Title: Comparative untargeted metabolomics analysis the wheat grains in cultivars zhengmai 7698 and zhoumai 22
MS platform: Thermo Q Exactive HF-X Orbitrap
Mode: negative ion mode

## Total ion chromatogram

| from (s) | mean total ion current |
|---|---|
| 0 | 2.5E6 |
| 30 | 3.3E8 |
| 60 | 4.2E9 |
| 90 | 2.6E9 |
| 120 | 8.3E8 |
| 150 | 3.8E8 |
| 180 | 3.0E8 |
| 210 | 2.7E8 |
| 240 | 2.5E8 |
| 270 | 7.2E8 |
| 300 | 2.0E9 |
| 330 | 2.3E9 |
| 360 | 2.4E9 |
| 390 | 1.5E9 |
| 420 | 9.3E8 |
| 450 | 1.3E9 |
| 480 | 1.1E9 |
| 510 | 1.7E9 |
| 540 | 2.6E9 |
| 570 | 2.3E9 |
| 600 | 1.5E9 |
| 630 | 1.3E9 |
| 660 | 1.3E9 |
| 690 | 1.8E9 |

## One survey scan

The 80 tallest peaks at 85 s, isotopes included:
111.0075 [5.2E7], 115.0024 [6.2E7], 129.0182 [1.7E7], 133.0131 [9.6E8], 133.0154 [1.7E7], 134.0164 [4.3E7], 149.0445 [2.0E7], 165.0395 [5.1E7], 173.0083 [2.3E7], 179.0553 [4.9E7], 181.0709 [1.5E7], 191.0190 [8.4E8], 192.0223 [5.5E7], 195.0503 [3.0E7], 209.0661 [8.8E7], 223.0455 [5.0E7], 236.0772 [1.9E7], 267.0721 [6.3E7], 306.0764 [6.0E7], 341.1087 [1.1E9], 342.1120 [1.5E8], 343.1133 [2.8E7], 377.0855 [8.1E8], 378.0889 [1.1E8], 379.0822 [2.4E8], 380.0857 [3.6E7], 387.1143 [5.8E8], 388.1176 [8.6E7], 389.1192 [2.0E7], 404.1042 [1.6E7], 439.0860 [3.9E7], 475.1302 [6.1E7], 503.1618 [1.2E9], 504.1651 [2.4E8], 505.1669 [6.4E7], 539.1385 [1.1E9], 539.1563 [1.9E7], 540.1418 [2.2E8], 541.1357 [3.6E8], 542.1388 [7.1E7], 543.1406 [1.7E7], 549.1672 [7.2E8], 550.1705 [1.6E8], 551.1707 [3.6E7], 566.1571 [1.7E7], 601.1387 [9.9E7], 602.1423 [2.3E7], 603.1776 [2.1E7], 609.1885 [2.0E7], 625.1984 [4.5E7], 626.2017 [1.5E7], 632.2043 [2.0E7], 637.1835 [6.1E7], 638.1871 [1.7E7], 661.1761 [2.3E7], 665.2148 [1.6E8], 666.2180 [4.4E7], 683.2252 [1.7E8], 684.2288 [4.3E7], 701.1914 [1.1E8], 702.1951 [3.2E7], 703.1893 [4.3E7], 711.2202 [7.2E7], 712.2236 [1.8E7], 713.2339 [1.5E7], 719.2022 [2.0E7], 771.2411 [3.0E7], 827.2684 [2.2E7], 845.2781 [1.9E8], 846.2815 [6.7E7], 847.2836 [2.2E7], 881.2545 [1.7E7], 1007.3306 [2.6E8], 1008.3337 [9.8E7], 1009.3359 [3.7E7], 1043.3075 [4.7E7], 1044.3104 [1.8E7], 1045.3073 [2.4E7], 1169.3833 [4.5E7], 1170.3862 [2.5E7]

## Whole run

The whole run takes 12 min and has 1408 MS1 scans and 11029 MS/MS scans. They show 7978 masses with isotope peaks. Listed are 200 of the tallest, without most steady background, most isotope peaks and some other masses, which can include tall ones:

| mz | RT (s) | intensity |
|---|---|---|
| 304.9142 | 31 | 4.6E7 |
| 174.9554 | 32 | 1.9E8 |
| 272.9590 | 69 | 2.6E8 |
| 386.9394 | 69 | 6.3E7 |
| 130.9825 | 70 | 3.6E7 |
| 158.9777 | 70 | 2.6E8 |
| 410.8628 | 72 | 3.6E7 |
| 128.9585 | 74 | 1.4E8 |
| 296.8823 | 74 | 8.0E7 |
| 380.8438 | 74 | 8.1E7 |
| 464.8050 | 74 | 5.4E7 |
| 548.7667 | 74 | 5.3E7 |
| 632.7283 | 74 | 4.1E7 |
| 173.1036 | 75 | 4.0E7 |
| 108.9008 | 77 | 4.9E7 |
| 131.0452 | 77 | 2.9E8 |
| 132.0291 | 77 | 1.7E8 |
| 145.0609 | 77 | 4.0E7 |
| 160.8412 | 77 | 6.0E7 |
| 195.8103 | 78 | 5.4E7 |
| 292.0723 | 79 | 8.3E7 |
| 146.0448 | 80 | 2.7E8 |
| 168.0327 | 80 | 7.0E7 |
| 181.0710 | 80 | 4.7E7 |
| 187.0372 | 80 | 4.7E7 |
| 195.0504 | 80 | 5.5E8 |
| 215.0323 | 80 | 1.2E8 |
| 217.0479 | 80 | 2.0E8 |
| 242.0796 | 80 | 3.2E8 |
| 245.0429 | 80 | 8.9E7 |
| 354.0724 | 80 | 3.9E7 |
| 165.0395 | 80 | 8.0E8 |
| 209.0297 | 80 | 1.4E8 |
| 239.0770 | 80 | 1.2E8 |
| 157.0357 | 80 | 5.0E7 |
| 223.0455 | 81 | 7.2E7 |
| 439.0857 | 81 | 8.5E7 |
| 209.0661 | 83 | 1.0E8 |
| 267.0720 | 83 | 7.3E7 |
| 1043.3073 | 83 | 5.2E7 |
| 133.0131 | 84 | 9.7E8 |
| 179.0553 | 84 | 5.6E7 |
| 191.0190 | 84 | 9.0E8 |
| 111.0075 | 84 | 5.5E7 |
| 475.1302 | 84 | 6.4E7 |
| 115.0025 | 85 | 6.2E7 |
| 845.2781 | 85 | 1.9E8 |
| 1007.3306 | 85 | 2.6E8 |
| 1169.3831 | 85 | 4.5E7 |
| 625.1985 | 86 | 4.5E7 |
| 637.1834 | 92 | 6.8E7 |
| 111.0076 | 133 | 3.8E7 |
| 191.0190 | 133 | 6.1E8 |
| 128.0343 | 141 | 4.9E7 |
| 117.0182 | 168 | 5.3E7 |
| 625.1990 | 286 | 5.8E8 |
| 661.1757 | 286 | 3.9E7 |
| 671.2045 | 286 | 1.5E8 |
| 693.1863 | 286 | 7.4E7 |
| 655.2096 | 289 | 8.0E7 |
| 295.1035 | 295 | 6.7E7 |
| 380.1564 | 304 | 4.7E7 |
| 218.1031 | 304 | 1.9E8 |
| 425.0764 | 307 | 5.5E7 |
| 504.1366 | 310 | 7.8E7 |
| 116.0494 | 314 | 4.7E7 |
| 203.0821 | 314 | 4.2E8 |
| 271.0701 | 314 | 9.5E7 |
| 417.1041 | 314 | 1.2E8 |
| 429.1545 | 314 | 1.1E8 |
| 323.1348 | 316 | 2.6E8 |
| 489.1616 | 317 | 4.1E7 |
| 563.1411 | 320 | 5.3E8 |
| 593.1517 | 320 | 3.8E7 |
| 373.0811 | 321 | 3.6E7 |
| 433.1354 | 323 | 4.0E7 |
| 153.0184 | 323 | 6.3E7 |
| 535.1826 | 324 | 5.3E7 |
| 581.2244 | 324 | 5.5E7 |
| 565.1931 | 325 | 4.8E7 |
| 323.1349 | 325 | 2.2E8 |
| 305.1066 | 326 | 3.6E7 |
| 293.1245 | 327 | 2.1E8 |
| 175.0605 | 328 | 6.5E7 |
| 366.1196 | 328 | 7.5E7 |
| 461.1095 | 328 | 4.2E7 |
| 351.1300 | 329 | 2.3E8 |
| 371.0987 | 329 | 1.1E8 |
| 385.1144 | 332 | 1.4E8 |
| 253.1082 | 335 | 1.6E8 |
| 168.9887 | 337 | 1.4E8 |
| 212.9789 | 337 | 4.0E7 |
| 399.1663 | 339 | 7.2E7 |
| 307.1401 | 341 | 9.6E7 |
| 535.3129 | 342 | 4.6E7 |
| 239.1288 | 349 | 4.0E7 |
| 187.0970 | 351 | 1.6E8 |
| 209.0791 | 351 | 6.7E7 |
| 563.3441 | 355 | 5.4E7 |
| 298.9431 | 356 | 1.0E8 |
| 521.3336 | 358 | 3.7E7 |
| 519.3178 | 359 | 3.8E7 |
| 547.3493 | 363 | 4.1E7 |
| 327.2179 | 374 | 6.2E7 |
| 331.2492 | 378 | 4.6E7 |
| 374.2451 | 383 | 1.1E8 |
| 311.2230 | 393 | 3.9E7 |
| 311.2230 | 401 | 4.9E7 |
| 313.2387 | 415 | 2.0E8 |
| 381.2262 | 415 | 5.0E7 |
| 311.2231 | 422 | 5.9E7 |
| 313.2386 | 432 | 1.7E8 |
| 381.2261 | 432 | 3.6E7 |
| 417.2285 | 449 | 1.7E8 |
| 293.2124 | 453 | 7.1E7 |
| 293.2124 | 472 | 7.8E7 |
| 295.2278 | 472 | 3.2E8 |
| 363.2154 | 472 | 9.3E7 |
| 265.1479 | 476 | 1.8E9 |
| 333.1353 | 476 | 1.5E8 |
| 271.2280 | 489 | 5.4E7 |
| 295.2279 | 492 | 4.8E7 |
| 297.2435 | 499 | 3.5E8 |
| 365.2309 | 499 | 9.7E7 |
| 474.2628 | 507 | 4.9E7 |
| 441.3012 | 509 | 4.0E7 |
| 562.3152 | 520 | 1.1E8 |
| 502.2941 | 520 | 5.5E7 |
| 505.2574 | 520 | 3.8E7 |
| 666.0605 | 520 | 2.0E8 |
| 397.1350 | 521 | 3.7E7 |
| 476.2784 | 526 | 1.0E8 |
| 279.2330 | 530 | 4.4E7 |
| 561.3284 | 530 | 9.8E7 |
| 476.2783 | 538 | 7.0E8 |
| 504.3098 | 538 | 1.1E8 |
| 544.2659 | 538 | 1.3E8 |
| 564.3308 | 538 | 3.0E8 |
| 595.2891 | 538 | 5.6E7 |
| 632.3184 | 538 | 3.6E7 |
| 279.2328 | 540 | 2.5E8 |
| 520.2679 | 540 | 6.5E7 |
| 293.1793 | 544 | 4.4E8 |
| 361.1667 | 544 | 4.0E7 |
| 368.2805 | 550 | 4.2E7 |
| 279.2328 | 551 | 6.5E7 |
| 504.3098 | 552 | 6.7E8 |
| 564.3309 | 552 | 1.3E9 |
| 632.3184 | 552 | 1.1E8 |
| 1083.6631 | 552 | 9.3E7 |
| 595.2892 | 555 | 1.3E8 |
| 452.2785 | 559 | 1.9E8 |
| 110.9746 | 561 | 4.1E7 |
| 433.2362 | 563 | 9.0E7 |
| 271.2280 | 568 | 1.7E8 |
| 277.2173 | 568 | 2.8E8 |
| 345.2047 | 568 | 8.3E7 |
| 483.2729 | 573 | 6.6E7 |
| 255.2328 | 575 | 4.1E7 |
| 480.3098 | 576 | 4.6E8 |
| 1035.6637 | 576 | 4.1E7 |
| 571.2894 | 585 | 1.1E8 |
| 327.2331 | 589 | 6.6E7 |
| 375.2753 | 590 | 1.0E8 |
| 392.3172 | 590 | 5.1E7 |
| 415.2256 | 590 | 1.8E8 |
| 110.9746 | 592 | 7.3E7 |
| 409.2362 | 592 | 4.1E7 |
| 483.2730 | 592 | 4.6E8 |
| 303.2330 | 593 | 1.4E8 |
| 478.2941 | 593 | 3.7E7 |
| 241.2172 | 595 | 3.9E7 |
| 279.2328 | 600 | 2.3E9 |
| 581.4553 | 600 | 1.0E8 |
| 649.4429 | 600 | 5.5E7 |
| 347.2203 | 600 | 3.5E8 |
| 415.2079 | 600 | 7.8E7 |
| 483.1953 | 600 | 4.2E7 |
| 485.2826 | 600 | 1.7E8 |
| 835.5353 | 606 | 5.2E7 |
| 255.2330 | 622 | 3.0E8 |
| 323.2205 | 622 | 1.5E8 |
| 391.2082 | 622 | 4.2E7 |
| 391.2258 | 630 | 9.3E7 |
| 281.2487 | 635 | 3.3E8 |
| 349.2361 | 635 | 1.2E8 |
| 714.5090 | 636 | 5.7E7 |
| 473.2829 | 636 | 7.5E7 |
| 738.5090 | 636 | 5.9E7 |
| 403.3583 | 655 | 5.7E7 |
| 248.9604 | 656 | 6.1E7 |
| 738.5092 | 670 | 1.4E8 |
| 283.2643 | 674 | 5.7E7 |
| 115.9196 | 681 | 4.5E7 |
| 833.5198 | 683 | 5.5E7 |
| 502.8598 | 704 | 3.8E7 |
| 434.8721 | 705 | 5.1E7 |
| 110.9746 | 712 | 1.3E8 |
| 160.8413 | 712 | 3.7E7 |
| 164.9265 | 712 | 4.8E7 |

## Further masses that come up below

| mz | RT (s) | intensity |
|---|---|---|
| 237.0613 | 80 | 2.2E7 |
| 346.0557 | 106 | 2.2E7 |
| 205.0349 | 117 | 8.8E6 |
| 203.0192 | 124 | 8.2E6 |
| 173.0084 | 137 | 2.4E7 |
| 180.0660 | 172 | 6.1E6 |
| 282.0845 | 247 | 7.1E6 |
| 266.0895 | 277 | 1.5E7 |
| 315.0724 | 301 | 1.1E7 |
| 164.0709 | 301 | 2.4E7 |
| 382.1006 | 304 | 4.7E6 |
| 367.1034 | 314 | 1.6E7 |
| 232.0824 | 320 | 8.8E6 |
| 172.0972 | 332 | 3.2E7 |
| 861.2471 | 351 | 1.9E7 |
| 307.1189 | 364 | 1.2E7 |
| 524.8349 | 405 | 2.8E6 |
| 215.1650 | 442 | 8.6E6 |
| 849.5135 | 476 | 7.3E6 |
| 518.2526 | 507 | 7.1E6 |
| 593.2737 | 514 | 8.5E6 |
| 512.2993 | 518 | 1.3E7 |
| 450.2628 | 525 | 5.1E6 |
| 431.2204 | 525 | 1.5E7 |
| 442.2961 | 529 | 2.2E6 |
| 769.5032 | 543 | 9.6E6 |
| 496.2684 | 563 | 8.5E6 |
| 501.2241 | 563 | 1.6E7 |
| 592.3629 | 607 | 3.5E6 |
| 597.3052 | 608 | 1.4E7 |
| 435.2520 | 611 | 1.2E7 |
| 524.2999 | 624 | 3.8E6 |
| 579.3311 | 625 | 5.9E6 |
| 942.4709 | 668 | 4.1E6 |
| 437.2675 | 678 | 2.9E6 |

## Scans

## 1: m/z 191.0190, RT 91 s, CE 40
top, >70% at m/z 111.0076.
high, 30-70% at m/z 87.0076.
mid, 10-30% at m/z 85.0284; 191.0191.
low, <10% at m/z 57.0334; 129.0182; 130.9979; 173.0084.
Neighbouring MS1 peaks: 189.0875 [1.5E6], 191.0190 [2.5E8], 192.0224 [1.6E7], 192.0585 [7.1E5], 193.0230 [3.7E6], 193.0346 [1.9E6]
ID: C6H8O7, seen as [M-H]-. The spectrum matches Citric acid, O=C(O)CC(O)(CC(=O)O)C(=O)O (MSI level 2).
Fragment ions:
  191.0191: C6H7O7- (precursor)
  173.0084: C6H5O6-
  130.9979: C4H3O5- (*C(O)(CC(=O)O)C(=O)O)
  129.0182: C5H5O4-
  111.0076: C5H3O3-
  87.0076: C3H3O3-
  85.0284: C4H5O2-
  57.0334: C3H5O-

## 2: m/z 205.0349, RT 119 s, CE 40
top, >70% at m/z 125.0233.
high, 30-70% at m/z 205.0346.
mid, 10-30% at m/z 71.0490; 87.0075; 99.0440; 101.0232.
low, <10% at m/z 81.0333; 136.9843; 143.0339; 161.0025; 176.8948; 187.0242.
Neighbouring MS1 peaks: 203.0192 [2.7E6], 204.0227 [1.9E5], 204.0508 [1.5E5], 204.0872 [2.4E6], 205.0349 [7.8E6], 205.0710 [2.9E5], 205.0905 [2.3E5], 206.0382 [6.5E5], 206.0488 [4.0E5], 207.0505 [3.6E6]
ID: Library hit: 2-methylcitrate; C7H10O7; [M-H]-; CC(C(=O)O)C(O)(CC(=O)O)C(=O)O. Belongs to Organic acids and derivatives / Carboxylic acids and derivatives.
Fragment ions:
  205.0346: C7H9O7- (precursor)
  187.0242: C7H7O6-
  143.0339: C6H7O4-
  125.0233: C6H5O3-
  101.0232: C4H5O3-
  99.0440: C5H7O2-
  87.0075: C3H3O3-
  81.0333: C5H5O-
  71.0490: C4H7O-

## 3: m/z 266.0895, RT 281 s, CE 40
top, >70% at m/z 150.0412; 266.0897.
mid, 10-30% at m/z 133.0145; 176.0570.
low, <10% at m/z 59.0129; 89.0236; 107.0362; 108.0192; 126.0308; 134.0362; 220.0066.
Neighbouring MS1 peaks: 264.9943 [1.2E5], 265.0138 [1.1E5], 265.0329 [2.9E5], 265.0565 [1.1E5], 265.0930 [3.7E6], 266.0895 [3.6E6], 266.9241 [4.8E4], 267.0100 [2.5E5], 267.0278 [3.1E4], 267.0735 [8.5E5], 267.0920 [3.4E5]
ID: [M-H]- of 2'-Deoxyguanosine (C10H13N5O4); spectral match. N=c1nc(O)c2ncn(C3CC(O)C(CO)O3)c2[nH]1. Compound class: Nucleosides, nucleotides, and analogues > Purine nucleosides.
Fragment ions:
  266.0897: C10H12N5O4- (precursor)
  176.0570: C7H6N5O-
  150.0412: C5H4N5O- (*n1cnc2c(O)nc(=N)[nH]c21)
  126.0308: C4H4N3O2-
  108.0192: C4H2N3O-
  107.0362: C4H3N4-
  59.0129: C2H3O2-

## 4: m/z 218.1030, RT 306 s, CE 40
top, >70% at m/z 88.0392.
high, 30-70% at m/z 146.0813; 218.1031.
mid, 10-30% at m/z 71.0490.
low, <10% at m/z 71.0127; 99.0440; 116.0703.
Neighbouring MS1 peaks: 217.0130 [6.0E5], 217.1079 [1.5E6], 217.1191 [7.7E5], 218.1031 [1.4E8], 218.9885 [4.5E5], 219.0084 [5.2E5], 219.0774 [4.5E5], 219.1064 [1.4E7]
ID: [M-H]-, C9H17NO5, CC(C)(CO)C(O)C(=O)NCCC(=O)O, pantothenic acid [level 2].
Fragment ions:
  218.1031: C9H16NO5- (precursor)
  146.0813: C6H12NO3- (*NC(=O)C(O)C(C)(C)CO)
  116.0703: C5H10NO2-
  99.0440: C5H7O2-
  88.0392: C3H6NO2-
  71.0490: C4H7O- (*C(C)(C)CO)
  71.0127: C3H3O2-

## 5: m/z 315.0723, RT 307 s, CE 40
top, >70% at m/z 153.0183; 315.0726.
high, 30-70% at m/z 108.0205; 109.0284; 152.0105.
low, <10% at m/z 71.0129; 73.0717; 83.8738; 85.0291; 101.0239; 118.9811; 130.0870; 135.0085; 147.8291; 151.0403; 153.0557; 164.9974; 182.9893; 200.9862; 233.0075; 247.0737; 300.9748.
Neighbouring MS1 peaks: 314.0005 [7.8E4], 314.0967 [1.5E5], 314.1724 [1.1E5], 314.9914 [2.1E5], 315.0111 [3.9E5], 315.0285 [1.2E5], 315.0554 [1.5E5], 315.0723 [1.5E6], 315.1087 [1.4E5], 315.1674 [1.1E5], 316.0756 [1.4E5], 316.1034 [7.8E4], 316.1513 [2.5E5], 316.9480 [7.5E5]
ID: Tentative: gentisic acid 5-O-beta-glucoside (C13H16O9, [M-H]-), O1C(CO)C(O)C(O)C(O)C1Oc1ccc(O)c(C(=O)O)c1, or a close isomer.
Fragment ions:
  315.0726: C13H15O9- (precursor)
  153.0183: C7H5O4-
  152.0105: C7H4O4-•
  109.0284: C6H5O2-
  108.0205: C6H4O2-•
  101.0239: C4H5O3-
  85.0291: C4H5O2-
  71.0129: C3H3O2-

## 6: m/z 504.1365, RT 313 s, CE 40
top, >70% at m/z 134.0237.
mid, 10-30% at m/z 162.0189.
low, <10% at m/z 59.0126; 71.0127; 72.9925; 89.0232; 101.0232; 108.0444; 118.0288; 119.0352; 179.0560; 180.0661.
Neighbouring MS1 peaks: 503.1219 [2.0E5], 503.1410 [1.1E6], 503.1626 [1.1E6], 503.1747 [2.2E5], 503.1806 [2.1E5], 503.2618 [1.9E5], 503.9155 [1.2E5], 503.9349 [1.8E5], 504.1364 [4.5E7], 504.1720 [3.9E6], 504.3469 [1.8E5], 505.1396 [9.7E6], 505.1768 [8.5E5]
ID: [M-H]- of C20H27NO14: DIBOA + O-Hex-Hex, O=C1C(OC2OC(CO)C(OC3OC(CO)C(O)C(O)C3O)C(O)C2O)Oc2ccccc2N1O, or an isomer much like it. Confidence 0.97. Class: Benzoxazines.
Structure candidates for C20H27NO14 [M-H]-, most likely first:
  0.13 DIBOA + O-Hex-Hex, O=C1C(OC2OC(CO)C(OC3OC(CO)C(O)C(O)C3O)C(O)C2O)Oc2ccccc2N1O
  0.06 O=C1C(OC2OC(CO)C(O)C(OC3OC(CO)C(O)C(O)C3O)C2O)Oc2ccccc2N1O (in silico)
  0.81 not listed
Fragment ions:
  180.0661: C9H10NO3-
  134.0237: C7H4NO2-
  108.0444: C6H6NO-
  89.0232: C3H5O3-
  71.0127: C3H3O2-
  59.0126: C2H3O2-

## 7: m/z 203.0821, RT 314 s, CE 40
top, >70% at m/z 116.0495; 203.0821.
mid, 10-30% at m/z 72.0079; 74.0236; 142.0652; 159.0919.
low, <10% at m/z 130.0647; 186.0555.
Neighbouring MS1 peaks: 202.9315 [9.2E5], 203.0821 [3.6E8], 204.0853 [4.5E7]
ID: Level 2: Tryptophan | C11H12N2O2 | [M-H]- | [nH]1cc(CC(N)C(=O)O)c2ccccc12. Belongs to Organoheterocyclic compounds > Indoles and derivatives.
Fragment ions:
  203.0821: C11H11N2O2- (precursor)
  186.0555: C11H8NO2-
  159.0919: C10H11N2-
  142.0652: C10H8N-
  130.0647: C9H8N- (*Cc1c[nH]c2ccccc12)
  116.0495: C8H6N- (*c1c[nH]c2ccccc12)
  74.0236: C2H4NO2- glycinate
  72.0079: C2H2NO2-

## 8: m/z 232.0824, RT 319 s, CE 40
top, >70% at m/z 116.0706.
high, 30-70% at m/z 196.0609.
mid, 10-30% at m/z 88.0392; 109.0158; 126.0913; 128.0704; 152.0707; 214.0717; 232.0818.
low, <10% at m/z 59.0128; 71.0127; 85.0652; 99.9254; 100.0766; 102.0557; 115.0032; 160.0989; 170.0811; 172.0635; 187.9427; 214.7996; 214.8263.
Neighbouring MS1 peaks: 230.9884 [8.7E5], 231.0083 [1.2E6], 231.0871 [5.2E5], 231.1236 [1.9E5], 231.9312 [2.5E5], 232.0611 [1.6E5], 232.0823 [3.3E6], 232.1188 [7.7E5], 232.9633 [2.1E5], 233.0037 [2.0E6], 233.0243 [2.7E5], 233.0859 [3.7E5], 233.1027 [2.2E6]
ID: [M-H]- of C9H15NO6, probably CC(C)C(NC(=O)C(O)CC(=O)O)C(=O)O. Confidence 0.74. Class: Carboxylic acids and derivatives.
Structure candidates for C9H15NO6 [M-H]-, most likely first:
  0.74 CC(C)C(NC(=O)C(O)CC(=O)O)C(=O)O
  0.26 not listed
Fragment ions:
  232.0818: C9H14NO6- (precursor)
  196.0609: C9H10NO4-
  170.0811: C8H12NO3-
  152.0707: C8H10NO2-
  128.0704: C6H10NO2-
  126.0913: C7H12NO-
  116.0706: C5H10NO2- (*NC(C(=O)O)C(C)C)
  109.0158: C5H3NO2-•
  100.0766: C5H10NO-
  88.0392: C3H6NO2-
  71.0127: C3H3O2-

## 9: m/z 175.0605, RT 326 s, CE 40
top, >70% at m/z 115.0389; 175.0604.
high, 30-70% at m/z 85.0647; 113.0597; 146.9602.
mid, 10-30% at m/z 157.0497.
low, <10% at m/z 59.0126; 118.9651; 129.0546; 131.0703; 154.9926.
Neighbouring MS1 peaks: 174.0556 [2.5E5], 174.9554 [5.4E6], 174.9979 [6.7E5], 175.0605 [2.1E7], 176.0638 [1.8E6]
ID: Neutral formula C7H12O5 ([M-H]-); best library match 2-Isopropylmalic acid, SMILES CC(C)C(O)(CC(=O)O)C(=O)O. Compound class: Lipids and lipid-like molecules > Fatty Acyls.
Fragment ions:
  175.0604: C7H11O5- (precursor)
  157.0497: C7H9O4-
  131.0703: C6H11O3-
  129.0546: C6H9O3-
  115.0389: C5H7O3- (*C(O)(C(=O)O)C(C)C)
  113.0597: C6H9O2-
  85.0647: C5H9O-
  59.0126: C2H3O2- acetate or sugar cross-ring ion

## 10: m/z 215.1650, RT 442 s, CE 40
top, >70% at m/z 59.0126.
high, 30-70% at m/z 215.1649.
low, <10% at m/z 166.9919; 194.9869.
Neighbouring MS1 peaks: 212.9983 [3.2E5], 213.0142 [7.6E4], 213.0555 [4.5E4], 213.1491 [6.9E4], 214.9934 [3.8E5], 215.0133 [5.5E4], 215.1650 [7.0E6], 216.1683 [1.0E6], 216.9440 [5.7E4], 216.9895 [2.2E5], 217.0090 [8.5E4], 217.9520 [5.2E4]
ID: [M-H]- of C12H24O3; probably 3-hydroxylauric acid, CCCCCCCCCC(O)CC(=O)O or a near isomer. Confidence 0.73.
Fragment ions:
  215.1649: C12H23O3- (precursor)
  59.0126: C2H3O2-

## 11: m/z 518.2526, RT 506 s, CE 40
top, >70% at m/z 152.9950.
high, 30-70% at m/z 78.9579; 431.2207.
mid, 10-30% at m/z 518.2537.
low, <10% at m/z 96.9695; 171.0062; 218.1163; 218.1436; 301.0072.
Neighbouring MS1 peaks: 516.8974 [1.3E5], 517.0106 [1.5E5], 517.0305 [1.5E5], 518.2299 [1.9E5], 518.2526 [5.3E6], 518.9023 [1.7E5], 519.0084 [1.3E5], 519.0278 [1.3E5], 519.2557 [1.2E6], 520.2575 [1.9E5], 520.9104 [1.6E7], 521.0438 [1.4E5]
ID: Lipid LPS 18:3 (C24H42NO9P, [M-H]-); chains and positions are not fixed. Confidence 0.93.
Fragment ions:
  518.2537: C24H41NO9P- (precursor)
  218.1163: C13H16NO2-
  152.9950: C3H6O5P-
  78.9579: O3P-

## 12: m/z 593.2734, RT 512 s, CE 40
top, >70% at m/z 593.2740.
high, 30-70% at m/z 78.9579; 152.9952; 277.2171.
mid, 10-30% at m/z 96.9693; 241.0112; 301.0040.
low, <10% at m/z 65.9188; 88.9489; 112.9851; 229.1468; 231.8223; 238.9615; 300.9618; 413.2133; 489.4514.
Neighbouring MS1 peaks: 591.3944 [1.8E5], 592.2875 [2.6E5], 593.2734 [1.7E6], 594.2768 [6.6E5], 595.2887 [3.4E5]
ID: Fragments are those of a lysophosphatidylinositol. Mass fits LPI 18:3, C27H47O12P, as [M-H]-.
Fragment ions:
  593.2740: C27H46O12P- (precursor)
  241.0112: C6H10O8P-
  152.9952: C3H6O5P-
  96.9693: H2O4P-
  78.9579: O3P-

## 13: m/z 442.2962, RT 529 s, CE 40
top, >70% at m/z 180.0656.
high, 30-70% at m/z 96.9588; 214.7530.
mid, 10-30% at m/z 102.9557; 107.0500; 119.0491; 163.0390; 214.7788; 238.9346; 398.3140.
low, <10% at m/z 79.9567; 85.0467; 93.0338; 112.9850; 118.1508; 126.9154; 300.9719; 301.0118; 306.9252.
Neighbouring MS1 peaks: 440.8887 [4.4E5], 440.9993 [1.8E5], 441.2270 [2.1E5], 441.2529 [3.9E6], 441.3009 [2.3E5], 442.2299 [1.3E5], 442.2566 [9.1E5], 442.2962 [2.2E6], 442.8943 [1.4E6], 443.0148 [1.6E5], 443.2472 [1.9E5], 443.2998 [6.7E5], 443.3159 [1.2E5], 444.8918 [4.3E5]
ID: Tentatively the lipid FA 18:2 amide of tyrosine (C27H41NO4, [M-H]-). The spectrum may be mixed.

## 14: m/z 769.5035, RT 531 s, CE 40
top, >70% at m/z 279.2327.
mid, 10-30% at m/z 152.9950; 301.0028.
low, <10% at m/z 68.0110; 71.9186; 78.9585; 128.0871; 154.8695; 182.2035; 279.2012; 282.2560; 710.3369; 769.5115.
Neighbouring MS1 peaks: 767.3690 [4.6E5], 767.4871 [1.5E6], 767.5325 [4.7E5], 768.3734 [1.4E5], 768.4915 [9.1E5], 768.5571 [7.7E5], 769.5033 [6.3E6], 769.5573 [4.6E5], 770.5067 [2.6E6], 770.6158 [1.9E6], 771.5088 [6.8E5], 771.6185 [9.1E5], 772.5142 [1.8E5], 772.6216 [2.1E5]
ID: Level 3: PG 18:2_18:2 | C42H75O10P | [M-H]-.
Fragment ions:
  152.9950: C3H6O5P-
  78.9585: O3P-

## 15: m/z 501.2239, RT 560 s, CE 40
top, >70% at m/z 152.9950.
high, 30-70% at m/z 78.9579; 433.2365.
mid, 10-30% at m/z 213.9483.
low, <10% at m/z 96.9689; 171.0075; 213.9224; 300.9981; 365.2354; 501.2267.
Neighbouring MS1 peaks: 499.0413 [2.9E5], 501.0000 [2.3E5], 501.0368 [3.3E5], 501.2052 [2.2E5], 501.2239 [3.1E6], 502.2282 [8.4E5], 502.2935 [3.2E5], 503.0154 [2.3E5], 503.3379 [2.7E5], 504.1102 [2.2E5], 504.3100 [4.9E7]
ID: Lipid LPA 18:2 (C21H39O7P, [M-H+HCOONa]-); chains and positions are not fixed. Another ion of the same compound would help confirm this. Confidence 0.90.
Fragment ions:
  78.9579: O3P-

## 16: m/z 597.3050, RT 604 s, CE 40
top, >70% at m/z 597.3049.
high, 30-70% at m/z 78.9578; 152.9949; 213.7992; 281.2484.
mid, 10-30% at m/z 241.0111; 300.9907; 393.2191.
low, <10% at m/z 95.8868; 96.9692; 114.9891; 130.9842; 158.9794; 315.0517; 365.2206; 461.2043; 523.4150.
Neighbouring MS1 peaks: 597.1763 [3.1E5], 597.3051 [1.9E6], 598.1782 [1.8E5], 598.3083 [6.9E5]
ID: Fragments are those of a lysophosphatidylinositol. Mass fits LPI 18:1, C27H51O12P, as [M-H]-.
Fragment ions:
  597.3049: C27H50O12P- (precursor)
  241.0111: C6H10O8P-
  152.9949: C3H6O5P-
  96.9692: H2O4P-
  78.9578: O3P-

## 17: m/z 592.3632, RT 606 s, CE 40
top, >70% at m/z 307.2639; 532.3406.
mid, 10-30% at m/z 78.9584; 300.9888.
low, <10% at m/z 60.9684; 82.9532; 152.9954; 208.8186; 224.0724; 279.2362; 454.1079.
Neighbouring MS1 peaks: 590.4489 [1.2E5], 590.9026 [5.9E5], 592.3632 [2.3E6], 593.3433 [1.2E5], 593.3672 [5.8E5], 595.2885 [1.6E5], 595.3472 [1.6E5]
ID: LPC 20:2, C28H54NO7P, [M+HCOO]-; lysophosphatidylcholine by its class-specific fragments.
Fragment ions:
  152.9954: C3H6O5P-
  78.9584: O3P-

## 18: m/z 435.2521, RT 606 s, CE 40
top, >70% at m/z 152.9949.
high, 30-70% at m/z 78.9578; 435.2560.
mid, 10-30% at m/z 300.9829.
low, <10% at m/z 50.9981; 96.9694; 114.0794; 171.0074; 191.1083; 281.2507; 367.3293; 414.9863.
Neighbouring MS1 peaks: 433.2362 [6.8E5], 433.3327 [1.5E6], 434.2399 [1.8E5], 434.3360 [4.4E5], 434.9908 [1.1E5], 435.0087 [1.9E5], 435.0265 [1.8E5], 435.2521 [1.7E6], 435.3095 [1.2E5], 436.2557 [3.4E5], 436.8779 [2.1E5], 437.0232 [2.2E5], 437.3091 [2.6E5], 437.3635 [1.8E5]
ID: LPA 18:1, C21H41O7P, [M-H]- (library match). Class: lysophosphatidic acid.
Fragment ions:
  152.9949: C3H6O5P-
  96.9694: H2O4P-
  78.9578: O3P-

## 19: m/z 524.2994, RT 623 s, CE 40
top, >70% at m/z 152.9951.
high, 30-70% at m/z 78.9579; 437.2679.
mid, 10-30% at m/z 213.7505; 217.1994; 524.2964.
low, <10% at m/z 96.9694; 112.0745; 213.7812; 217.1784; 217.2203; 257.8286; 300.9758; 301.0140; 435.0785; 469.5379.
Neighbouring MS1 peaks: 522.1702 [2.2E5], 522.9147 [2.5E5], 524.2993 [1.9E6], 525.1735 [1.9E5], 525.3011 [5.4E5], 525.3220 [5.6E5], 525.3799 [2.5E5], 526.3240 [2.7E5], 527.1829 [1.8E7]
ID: Likely the lipid LPS 18:0 (C24H48NO9P, [M-H]-). Confidence 0.83.
Fragment ions:
  524.2964: C24H47NO9P- (precursor)
  152.9951: C3H6O5P-
  96.9694: H2O4P-
  78.9579: O3P-

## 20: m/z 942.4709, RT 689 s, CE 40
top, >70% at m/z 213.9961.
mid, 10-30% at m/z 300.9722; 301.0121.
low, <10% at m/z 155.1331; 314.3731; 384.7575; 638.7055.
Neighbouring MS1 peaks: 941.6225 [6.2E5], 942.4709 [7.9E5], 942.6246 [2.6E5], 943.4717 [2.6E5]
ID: [M+HCOO]- of C45H71NO17; a weak lead is midecamycin acetate, CCC(=O)OC1CC(=O)OC(C)CC=CC=CC(OC(C)=O)C(C)CC(CC=O)C(OC2OC(C)C(OC3CC(C)(OC(C)=O)C(OC(=O)CC)C(C)O3)C(N(C)C)C2O)C1OC or something close to it. Confidence 0.69.
Structure candidates for C45H71NO17 [M+HCOO]-, most likely first:
  0.35 midecamycin acetate, CCC(=O)OC1CC(=O)OC(C)CC=CC=CC(OC(C)=O)C(C)CC(CC=O)C(OC2OC(C)C(OC3CC(C)(OC(C)=O)C(OC(=O)CC)C(C)O3)C(N(C)C)C2O)C1OC
  0.65 not listed

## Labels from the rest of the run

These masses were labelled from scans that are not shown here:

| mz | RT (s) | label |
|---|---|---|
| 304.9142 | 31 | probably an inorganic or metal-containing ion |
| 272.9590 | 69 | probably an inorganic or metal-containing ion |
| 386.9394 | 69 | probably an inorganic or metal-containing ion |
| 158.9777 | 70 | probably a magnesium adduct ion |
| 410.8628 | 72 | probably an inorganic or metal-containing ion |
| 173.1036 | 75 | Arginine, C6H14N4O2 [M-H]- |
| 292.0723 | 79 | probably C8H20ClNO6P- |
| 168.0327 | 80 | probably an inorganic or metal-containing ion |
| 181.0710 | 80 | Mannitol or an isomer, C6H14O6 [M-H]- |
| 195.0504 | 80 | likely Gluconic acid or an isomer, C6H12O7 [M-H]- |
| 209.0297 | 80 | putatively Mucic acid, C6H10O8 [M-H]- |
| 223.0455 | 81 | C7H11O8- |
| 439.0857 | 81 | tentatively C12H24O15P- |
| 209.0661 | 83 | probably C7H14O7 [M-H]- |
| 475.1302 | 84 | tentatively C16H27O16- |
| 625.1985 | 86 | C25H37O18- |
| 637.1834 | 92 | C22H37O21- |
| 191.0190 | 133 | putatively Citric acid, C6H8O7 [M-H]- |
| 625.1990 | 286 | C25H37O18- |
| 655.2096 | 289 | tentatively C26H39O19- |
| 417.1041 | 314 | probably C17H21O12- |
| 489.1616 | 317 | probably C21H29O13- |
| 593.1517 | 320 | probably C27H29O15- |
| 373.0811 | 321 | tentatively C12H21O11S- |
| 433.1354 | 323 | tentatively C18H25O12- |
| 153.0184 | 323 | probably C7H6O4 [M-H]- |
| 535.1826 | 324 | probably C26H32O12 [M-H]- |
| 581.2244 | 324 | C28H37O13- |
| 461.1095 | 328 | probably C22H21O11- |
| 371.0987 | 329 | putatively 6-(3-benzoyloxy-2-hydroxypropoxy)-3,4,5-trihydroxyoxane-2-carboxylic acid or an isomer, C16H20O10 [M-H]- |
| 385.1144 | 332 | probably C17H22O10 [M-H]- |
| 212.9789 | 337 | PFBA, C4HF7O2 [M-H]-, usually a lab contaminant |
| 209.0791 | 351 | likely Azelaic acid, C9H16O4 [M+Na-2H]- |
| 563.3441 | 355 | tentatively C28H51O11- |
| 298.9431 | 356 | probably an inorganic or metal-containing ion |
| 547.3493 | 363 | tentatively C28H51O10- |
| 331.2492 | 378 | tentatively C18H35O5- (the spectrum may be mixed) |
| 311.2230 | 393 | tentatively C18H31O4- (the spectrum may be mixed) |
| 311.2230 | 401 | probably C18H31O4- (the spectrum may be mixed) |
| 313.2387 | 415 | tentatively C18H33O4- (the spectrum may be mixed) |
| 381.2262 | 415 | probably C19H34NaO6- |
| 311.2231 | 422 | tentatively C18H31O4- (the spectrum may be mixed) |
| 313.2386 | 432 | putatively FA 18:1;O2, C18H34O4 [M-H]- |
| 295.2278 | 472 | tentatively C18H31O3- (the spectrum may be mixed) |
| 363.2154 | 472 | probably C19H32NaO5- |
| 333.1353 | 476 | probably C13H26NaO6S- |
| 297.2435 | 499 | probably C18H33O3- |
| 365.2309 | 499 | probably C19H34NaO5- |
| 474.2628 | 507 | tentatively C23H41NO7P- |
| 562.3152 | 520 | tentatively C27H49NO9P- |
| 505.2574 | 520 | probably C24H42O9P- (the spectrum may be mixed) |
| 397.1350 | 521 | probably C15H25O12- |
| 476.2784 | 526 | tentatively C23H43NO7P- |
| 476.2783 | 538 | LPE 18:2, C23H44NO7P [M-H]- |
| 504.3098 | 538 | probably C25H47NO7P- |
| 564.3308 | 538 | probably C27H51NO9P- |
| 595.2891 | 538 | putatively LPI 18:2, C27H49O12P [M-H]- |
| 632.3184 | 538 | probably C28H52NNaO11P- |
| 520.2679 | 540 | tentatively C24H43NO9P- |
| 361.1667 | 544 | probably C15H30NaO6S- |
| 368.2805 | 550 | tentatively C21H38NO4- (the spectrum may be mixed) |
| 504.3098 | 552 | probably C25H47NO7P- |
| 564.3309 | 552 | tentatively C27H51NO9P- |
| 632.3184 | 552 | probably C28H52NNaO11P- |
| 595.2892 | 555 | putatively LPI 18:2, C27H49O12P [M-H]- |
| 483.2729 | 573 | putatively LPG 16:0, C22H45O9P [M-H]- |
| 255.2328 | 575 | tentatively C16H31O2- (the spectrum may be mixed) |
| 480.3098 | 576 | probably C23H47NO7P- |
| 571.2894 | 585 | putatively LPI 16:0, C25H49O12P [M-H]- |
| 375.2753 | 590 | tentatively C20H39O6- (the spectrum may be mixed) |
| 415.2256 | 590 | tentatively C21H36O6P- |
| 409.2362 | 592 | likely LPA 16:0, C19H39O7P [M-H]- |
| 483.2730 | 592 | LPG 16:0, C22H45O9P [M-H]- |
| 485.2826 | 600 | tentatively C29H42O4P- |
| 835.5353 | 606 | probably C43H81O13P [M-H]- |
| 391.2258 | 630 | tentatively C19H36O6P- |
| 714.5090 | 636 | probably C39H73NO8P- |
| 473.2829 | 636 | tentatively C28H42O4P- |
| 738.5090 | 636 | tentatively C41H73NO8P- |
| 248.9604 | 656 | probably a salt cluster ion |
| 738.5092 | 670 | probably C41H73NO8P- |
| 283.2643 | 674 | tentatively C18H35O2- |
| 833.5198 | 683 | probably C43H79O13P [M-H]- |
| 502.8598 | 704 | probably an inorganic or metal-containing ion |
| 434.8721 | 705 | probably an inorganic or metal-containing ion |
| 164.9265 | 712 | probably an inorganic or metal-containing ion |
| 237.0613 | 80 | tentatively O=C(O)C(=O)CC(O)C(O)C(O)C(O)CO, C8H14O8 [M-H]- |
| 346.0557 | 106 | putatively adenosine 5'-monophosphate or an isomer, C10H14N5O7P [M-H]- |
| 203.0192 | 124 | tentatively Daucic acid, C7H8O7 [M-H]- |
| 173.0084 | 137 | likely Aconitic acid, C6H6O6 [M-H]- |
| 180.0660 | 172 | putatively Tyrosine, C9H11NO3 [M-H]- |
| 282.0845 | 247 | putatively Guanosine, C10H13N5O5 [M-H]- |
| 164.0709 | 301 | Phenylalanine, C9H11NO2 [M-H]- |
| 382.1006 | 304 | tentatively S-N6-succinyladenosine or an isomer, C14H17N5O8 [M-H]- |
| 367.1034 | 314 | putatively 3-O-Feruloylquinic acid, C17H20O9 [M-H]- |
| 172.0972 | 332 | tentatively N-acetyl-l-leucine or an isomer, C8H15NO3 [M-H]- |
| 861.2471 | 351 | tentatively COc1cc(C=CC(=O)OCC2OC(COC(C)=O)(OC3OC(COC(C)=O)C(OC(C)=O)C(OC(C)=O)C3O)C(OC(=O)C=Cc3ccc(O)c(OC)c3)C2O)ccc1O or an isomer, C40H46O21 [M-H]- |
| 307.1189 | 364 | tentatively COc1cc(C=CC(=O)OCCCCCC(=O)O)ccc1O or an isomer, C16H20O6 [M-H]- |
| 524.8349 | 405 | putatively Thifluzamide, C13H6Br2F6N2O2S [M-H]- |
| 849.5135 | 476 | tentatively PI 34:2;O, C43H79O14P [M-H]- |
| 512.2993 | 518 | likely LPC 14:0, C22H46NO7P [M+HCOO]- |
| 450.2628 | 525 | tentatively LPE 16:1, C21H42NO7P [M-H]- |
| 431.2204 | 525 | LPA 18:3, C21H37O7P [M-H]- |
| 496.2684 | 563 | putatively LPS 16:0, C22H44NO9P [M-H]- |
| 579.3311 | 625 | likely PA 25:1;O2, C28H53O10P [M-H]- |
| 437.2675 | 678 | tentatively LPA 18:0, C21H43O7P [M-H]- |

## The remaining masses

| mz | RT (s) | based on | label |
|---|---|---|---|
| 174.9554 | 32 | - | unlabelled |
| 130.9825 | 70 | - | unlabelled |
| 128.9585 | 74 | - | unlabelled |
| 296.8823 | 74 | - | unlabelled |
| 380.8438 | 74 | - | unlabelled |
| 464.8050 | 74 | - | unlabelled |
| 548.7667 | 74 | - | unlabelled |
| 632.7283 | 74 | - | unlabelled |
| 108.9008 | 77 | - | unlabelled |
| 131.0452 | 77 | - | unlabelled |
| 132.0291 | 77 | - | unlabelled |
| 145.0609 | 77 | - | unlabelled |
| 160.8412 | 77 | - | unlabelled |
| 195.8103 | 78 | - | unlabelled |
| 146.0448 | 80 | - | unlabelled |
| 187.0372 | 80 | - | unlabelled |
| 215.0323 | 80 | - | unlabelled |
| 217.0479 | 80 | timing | probably [M+Cl]- of the molecule that gives 181.0710 (Mannitol or an isomer) |
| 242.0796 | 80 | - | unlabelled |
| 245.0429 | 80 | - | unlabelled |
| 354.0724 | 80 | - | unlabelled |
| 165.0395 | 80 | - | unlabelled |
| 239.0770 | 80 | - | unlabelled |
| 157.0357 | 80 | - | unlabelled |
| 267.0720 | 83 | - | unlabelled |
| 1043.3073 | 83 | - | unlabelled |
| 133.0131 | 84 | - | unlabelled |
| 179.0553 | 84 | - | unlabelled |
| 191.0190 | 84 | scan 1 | putatively Citric acid, C6H8O7 [M-H]- |
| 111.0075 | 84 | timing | probably an in-source fragment of the molecule that gives 191.0190 (putatively Citric acid) |
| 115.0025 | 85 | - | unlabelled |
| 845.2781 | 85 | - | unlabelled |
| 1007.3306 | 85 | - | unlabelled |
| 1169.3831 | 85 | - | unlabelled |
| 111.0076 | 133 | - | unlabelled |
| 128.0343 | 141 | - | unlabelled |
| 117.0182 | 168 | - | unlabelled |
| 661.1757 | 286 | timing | probably [M+Cl]- of the molecule that gives 625.1990 (C25H38O18) |
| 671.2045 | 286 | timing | probably [M+HCOO]- of the molecule that gives 625.1990 (C25H38O18) |
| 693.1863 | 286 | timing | probably [M-H+HCOONa]- of the molecule that gives 625.1990 (C25H38O18) |
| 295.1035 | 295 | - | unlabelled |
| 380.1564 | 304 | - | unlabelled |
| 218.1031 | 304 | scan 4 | putatively pantothenic acid, C9H17NO5 [M-H]- |
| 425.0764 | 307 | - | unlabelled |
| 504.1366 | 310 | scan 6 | DIBOA + O-Hex-Hex or an isomer, C20H27NO14 [M-H]- |
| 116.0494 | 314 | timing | probably an in-source fragment of the molecule that gives 203.0821 (putatively Tryptophan) |
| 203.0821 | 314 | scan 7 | putatively Tryptophan, C11H12N2O2 [M-H]- |
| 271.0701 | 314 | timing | probably [M-H+HCOONa]- of the molecule that gives 203.0821 (putatively Tryptophan) |
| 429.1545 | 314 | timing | probably [2M+Na-2H]- of the molecule that gives 203.0821 (putatively Tryptophan) |
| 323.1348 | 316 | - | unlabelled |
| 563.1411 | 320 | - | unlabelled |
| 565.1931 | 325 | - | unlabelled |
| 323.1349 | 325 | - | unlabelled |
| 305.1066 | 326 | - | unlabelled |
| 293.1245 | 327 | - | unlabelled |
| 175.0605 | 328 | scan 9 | putatively 2-Isopropylmalic acid, C7H12O5 [M-H]- |
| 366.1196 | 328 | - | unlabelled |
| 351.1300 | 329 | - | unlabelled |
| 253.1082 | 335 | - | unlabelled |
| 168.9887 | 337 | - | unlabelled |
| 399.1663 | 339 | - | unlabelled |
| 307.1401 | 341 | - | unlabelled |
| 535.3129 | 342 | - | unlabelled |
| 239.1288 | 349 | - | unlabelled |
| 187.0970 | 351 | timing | probably [M-H]- of the molecule that gives 209.0791 (likely Azelaic acid) |
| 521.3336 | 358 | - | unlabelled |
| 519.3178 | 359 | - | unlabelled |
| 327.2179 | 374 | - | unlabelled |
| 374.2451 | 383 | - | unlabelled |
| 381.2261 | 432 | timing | probably [M-H+HCOONa]- of the molecule that gives 313.2386 (putatively FA 18:1;O2) |
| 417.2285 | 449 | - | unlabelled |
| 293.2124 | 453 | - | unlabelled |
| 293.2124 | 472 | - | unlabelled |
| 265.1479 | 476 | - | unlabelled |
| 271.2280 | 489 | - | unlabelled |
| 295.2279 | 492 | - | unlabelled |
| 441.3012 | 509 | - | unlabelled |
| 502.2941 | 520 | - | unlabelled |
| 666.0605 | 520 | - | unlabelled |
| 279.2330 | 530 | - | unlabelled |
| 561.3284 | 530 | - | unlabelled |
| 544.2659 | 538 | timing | probably [M-H+HCOONa]- of the molecule that gives 476.2783 (LPE 18:2) |
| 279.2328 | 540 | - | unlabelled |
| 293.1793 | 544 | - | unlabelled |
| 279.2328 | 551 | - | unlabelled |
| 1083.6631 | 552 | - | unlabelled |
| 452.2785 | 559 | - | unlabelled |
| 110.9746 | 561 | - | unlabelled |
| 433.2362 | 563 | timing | probably [M-H]- of the molecule that gives 501.2241 (likely LPA 18:2) |
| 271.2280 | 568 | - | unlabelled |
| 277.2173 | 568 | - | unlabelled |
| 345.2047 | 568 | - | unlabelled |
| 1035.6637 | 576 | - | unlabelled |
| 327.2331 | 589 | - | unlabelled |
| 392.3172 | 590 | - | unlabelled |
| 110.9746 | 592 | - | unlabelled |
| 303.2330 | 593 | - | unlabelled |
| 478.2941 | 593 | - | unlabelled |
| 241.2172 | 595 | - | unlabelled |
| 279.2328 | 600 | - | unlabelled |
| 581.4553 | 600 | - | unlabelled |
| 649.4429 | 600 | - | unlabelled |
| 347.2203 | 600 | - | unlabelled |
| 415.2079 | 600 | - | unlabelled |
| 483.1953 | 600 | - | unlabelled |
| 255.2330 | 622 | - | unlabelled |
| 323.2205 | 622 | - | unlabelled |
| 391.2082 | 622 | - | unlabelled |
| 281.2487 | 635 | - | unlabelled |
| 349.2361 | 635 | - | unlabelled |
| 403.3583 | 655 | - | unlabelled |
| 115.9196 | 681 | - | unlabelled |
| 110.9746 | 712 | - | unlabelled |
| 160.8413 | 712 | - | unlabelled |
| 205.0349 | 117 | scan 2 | putatively 2-methylcitrate, C7H10O7 [M-H]- |
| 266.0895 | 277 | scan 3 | putatively 2'-Deoxyguanosine, C10H13N5O4 [M-H]- |
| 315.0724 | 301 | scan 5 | tentatively gentisic acid 5-O-beta-glucoside or an isomer, C13H16O9 [M-H]- |
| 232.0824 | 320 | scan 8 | likely CC(C)C(NC(=O)C(O)CC(=O)O)C(=O)O, C9H15NO6 [M-H]- |
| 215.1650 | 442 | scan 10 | likely 3-hydroxylauric acid or an isomer, C12H24O3 [M-H]- |
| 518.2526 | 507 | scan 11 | LPS 18:3, C24H42NO9P [M-H]- |
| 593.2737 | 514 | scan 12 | LPI 18:3, C27H47O12P [M-H]- |
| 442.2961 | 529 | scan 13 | tentatively FA 18:2 amide of tyrosine, C27H41NO4 [M-H]- (the spectrum may be mixed) |
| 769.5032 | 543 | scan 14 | PG 18:2_18:2 or its isomer BMP, C42H75O10P [M-H]- |
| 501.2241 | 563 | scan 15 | likely LPA 18:2, C21H39O7P [M-H+HCOONa]- |
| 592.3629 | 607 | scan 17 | LPC 20:2, C28H54NO7P [M+HCOO]- |
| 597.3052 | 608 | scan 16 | LPI 18:1, C27H51O12P [M-H]- |
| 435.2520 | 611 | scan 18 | putatively LPA 18:1, C21H41O7P [M-H]- |
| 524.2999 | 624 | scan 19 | likely LPS 18:0, C24H48NO9P [M-H]- |
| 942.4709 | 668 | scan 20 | tentatively midecamycin acetate or an isomer, C45H71NO17 [M+HCOO]- |

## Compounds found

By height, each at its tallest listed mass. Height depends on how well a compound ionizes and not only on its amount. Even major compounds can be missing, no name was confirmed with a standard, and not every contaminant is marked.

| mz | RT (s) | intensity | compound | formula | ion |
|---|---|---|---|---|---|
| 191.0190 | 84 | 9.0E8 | putatively Citric acid | C6H8O7 | [M-H]- |
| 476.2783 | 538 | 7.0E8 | LPE 18:2 | C23H44NO7P | [M-H]- |
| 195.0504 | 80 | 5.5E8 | likely Gluconic acid or an isomer | C6H12O7 | [M-H]- |
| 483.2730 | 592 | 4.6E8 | LPG 16:0 | C22H45O9P | [M-H]- |
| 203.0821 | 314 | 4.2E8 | putatively Tryptophan | C11H12N2O2 | [M-H]- |
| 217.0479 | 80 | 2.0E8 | Mannitol or an isomer | C6H14O6 | probably [M+Cl]- |
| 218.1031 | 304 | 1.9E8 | putatively pantothenic acid | C9H17NO5 | [M-H]- |
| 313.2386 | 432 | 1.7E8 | putatively FA 18:1;O2 | C18H34O4 | [M-H]- |
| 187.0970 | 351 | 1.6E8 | likely Azelaic acid | C9H16O4 | probably [M-H]- |
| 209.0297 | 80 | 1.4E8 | putatively Mucic acid | C6H10O8 | [M-H]- |
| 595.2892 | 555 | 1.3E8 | putatively LPI 18:2 | C27H49O12P | [M-H]- |
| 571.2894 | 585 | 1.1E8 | putatively LPI 16:0 | C25H49O12P | [M-H]- |
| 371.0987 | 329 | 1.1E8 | putatively 6-(3-benzoyloxy-2-hydroxypropoxy)-3,4,5-trihydroxyoxane-2-carboxylic acid or an isomer | C16H20O10 | [M-H]- |
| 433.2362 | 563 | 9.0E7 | likely LPA 18:2 | C21H39O7P | probably [M-H]- |
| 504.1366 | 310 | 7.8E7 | DIBOA + O-Hex-Hex or an isomer | C20H27NO14 | [M-H]- |
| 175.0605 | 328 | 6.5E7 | putatively 2-Isopropylmalic acid | C7H12O5 | [M-H]- |
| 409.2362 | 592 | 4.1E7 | likely LPA 16:0 | C19H39O7P | [M-H]- |
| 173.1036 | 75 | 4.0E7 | Arginine | C6H14N4O2 | [M-H]- |
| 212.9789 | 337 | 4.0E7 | PFBA, usually a lab contaminant | C4HF7O2 | [M-H]- |
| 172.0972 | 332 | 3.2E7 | tentatively N-acetyl-l-leucine or an isomer | C8H15NO3 | [M-H]- |
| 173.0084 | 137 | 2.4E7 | likely Aconitic acid | C6H6O6 | [M-H]- |
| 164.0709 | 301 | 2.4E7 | Phenylalanine | C9H11NO2 | [M-H]- |
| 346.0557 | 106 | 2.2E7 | putatively adenosine 5'-monophosphate or an isomer | C10H14N5O7P | [M-H]- |
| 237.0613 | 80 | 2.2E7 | tentatively O=C(O)C(=O)CC(O)C(O)C(O)C(O)CO | C8H14O8 | [M-H]- |
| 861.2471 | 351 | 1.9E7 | tentatively COc1cc(C=CC(=O)OCC2OC(COC(C)=O)(OC3OC(COC(C)=O)C(OC(C)=O)C(OC(C)=O)C3O)C(OC(=O)C=Cc3ccc(O)c(OC)c3)C2O)ccc1O or an isomer | C40H46O21 | [M-H]- |
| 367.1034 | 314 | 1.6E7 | putatively 3-O-Feruloylquinic acid | C17H20O9 | [M-H]- |
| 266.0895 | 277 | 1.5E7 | putatively 2'-Deoxyguanosine | C10H13N5O4 | [M-H]- |
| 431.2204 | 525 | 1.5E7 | LPA 18:3 | C21H37O7P | [M-H]- |
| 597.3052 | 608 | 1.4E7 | LPI 18:1 | C27H51O12P | [M-H]- |
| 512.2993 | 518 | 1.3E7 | likely LPC 14:0 | C22H46NO7P | [M+HCOO]- |
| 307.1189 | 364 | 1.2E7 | tentatively COc1cc(C=CC(=O)OCCCCCC(=O)O)ccc1O or an isomer | C16H20O6 | [M-H]- |
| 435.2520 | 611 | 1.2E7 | putatively LPA 18:1 | C21H41O7P | [M-H]- |
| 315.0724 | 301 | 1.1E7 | tentatively gentisic acid 5-O-beta-glucoside or an isomer | C13H16O9 | [M-H]- |
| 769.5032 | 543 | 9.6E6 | PG 18:2_18:2 or its isomer BMP | C42H75O10P | [M-H]- |
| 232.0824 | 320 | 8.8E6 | likely CC(C)C(NC(=O)C(O)CC(=O)O)C(=O)O | C9H15NO6 | [M-H]- |
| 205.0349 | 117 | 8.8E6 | putatively 2-methylcitrate | C7H10O7 | [M-H]- |
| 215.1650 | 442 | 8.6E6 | likely 3-hydroxylauric acid or an isomer | C12H24O3 | [M-H]- |
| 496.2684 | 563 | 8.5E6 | putatively LPS 16:0 | C22H44NO9P | [M-H]- |
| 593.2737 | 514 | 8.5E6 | LPI 18:3 | C27H47O12P | [M-H]- |
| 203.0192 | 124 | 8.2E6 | tentatively Daucic acid | C7H8O7 | [M-H]- |
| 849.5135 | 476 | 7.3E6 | tentatively PI 34:2;O | C43H79O14P | [M-H]- |
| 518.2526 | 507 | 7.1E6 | LPS 18:3 | C24H42NO9P | [M-H]- |
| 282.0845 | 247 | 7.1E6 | putatively Guanosine | C10H13N5O5 | [M-H]- |
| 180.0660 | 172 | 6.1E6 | putatively Tyrosine | C9H11NO3 | [M-H]- |
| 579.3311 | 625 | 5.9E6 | likely PA 25:1;O2 | C28H53O10P | [M-H]- |
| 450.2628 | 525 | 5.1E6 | tentatively LPE 16:1 | C21H42NO7P | [M-H]- |
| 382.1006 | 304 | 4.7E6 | tentatively S-N6-succinyladenosine or an isomer | C14H17N5O8 | [M-H]- |
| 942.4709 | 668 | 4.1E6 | tentatively midecamycin acetate or an isomer | C45H71NO17 | [M+HCOO]- |
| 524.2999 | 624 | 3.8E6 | likely LPS 18:0 | C24H48NO9P | [M-H]- |
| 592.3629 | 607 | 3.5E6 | LPC 20:2 | C28H54NO7P | [M+HCOO]- |
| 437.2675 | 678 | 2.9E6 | tentatively LPA 18:0 | C21H43O7P | [M-H]- |
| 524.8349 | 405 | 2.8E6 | putatively Thifluzamide | C13H6Br2F6N2O2S | [M-H]- |
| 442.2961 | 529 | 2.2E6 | tentatively FA 18:2 amide of tyrosine (the spectrum may be mixed) | C27H41NO4 | [M-H]- |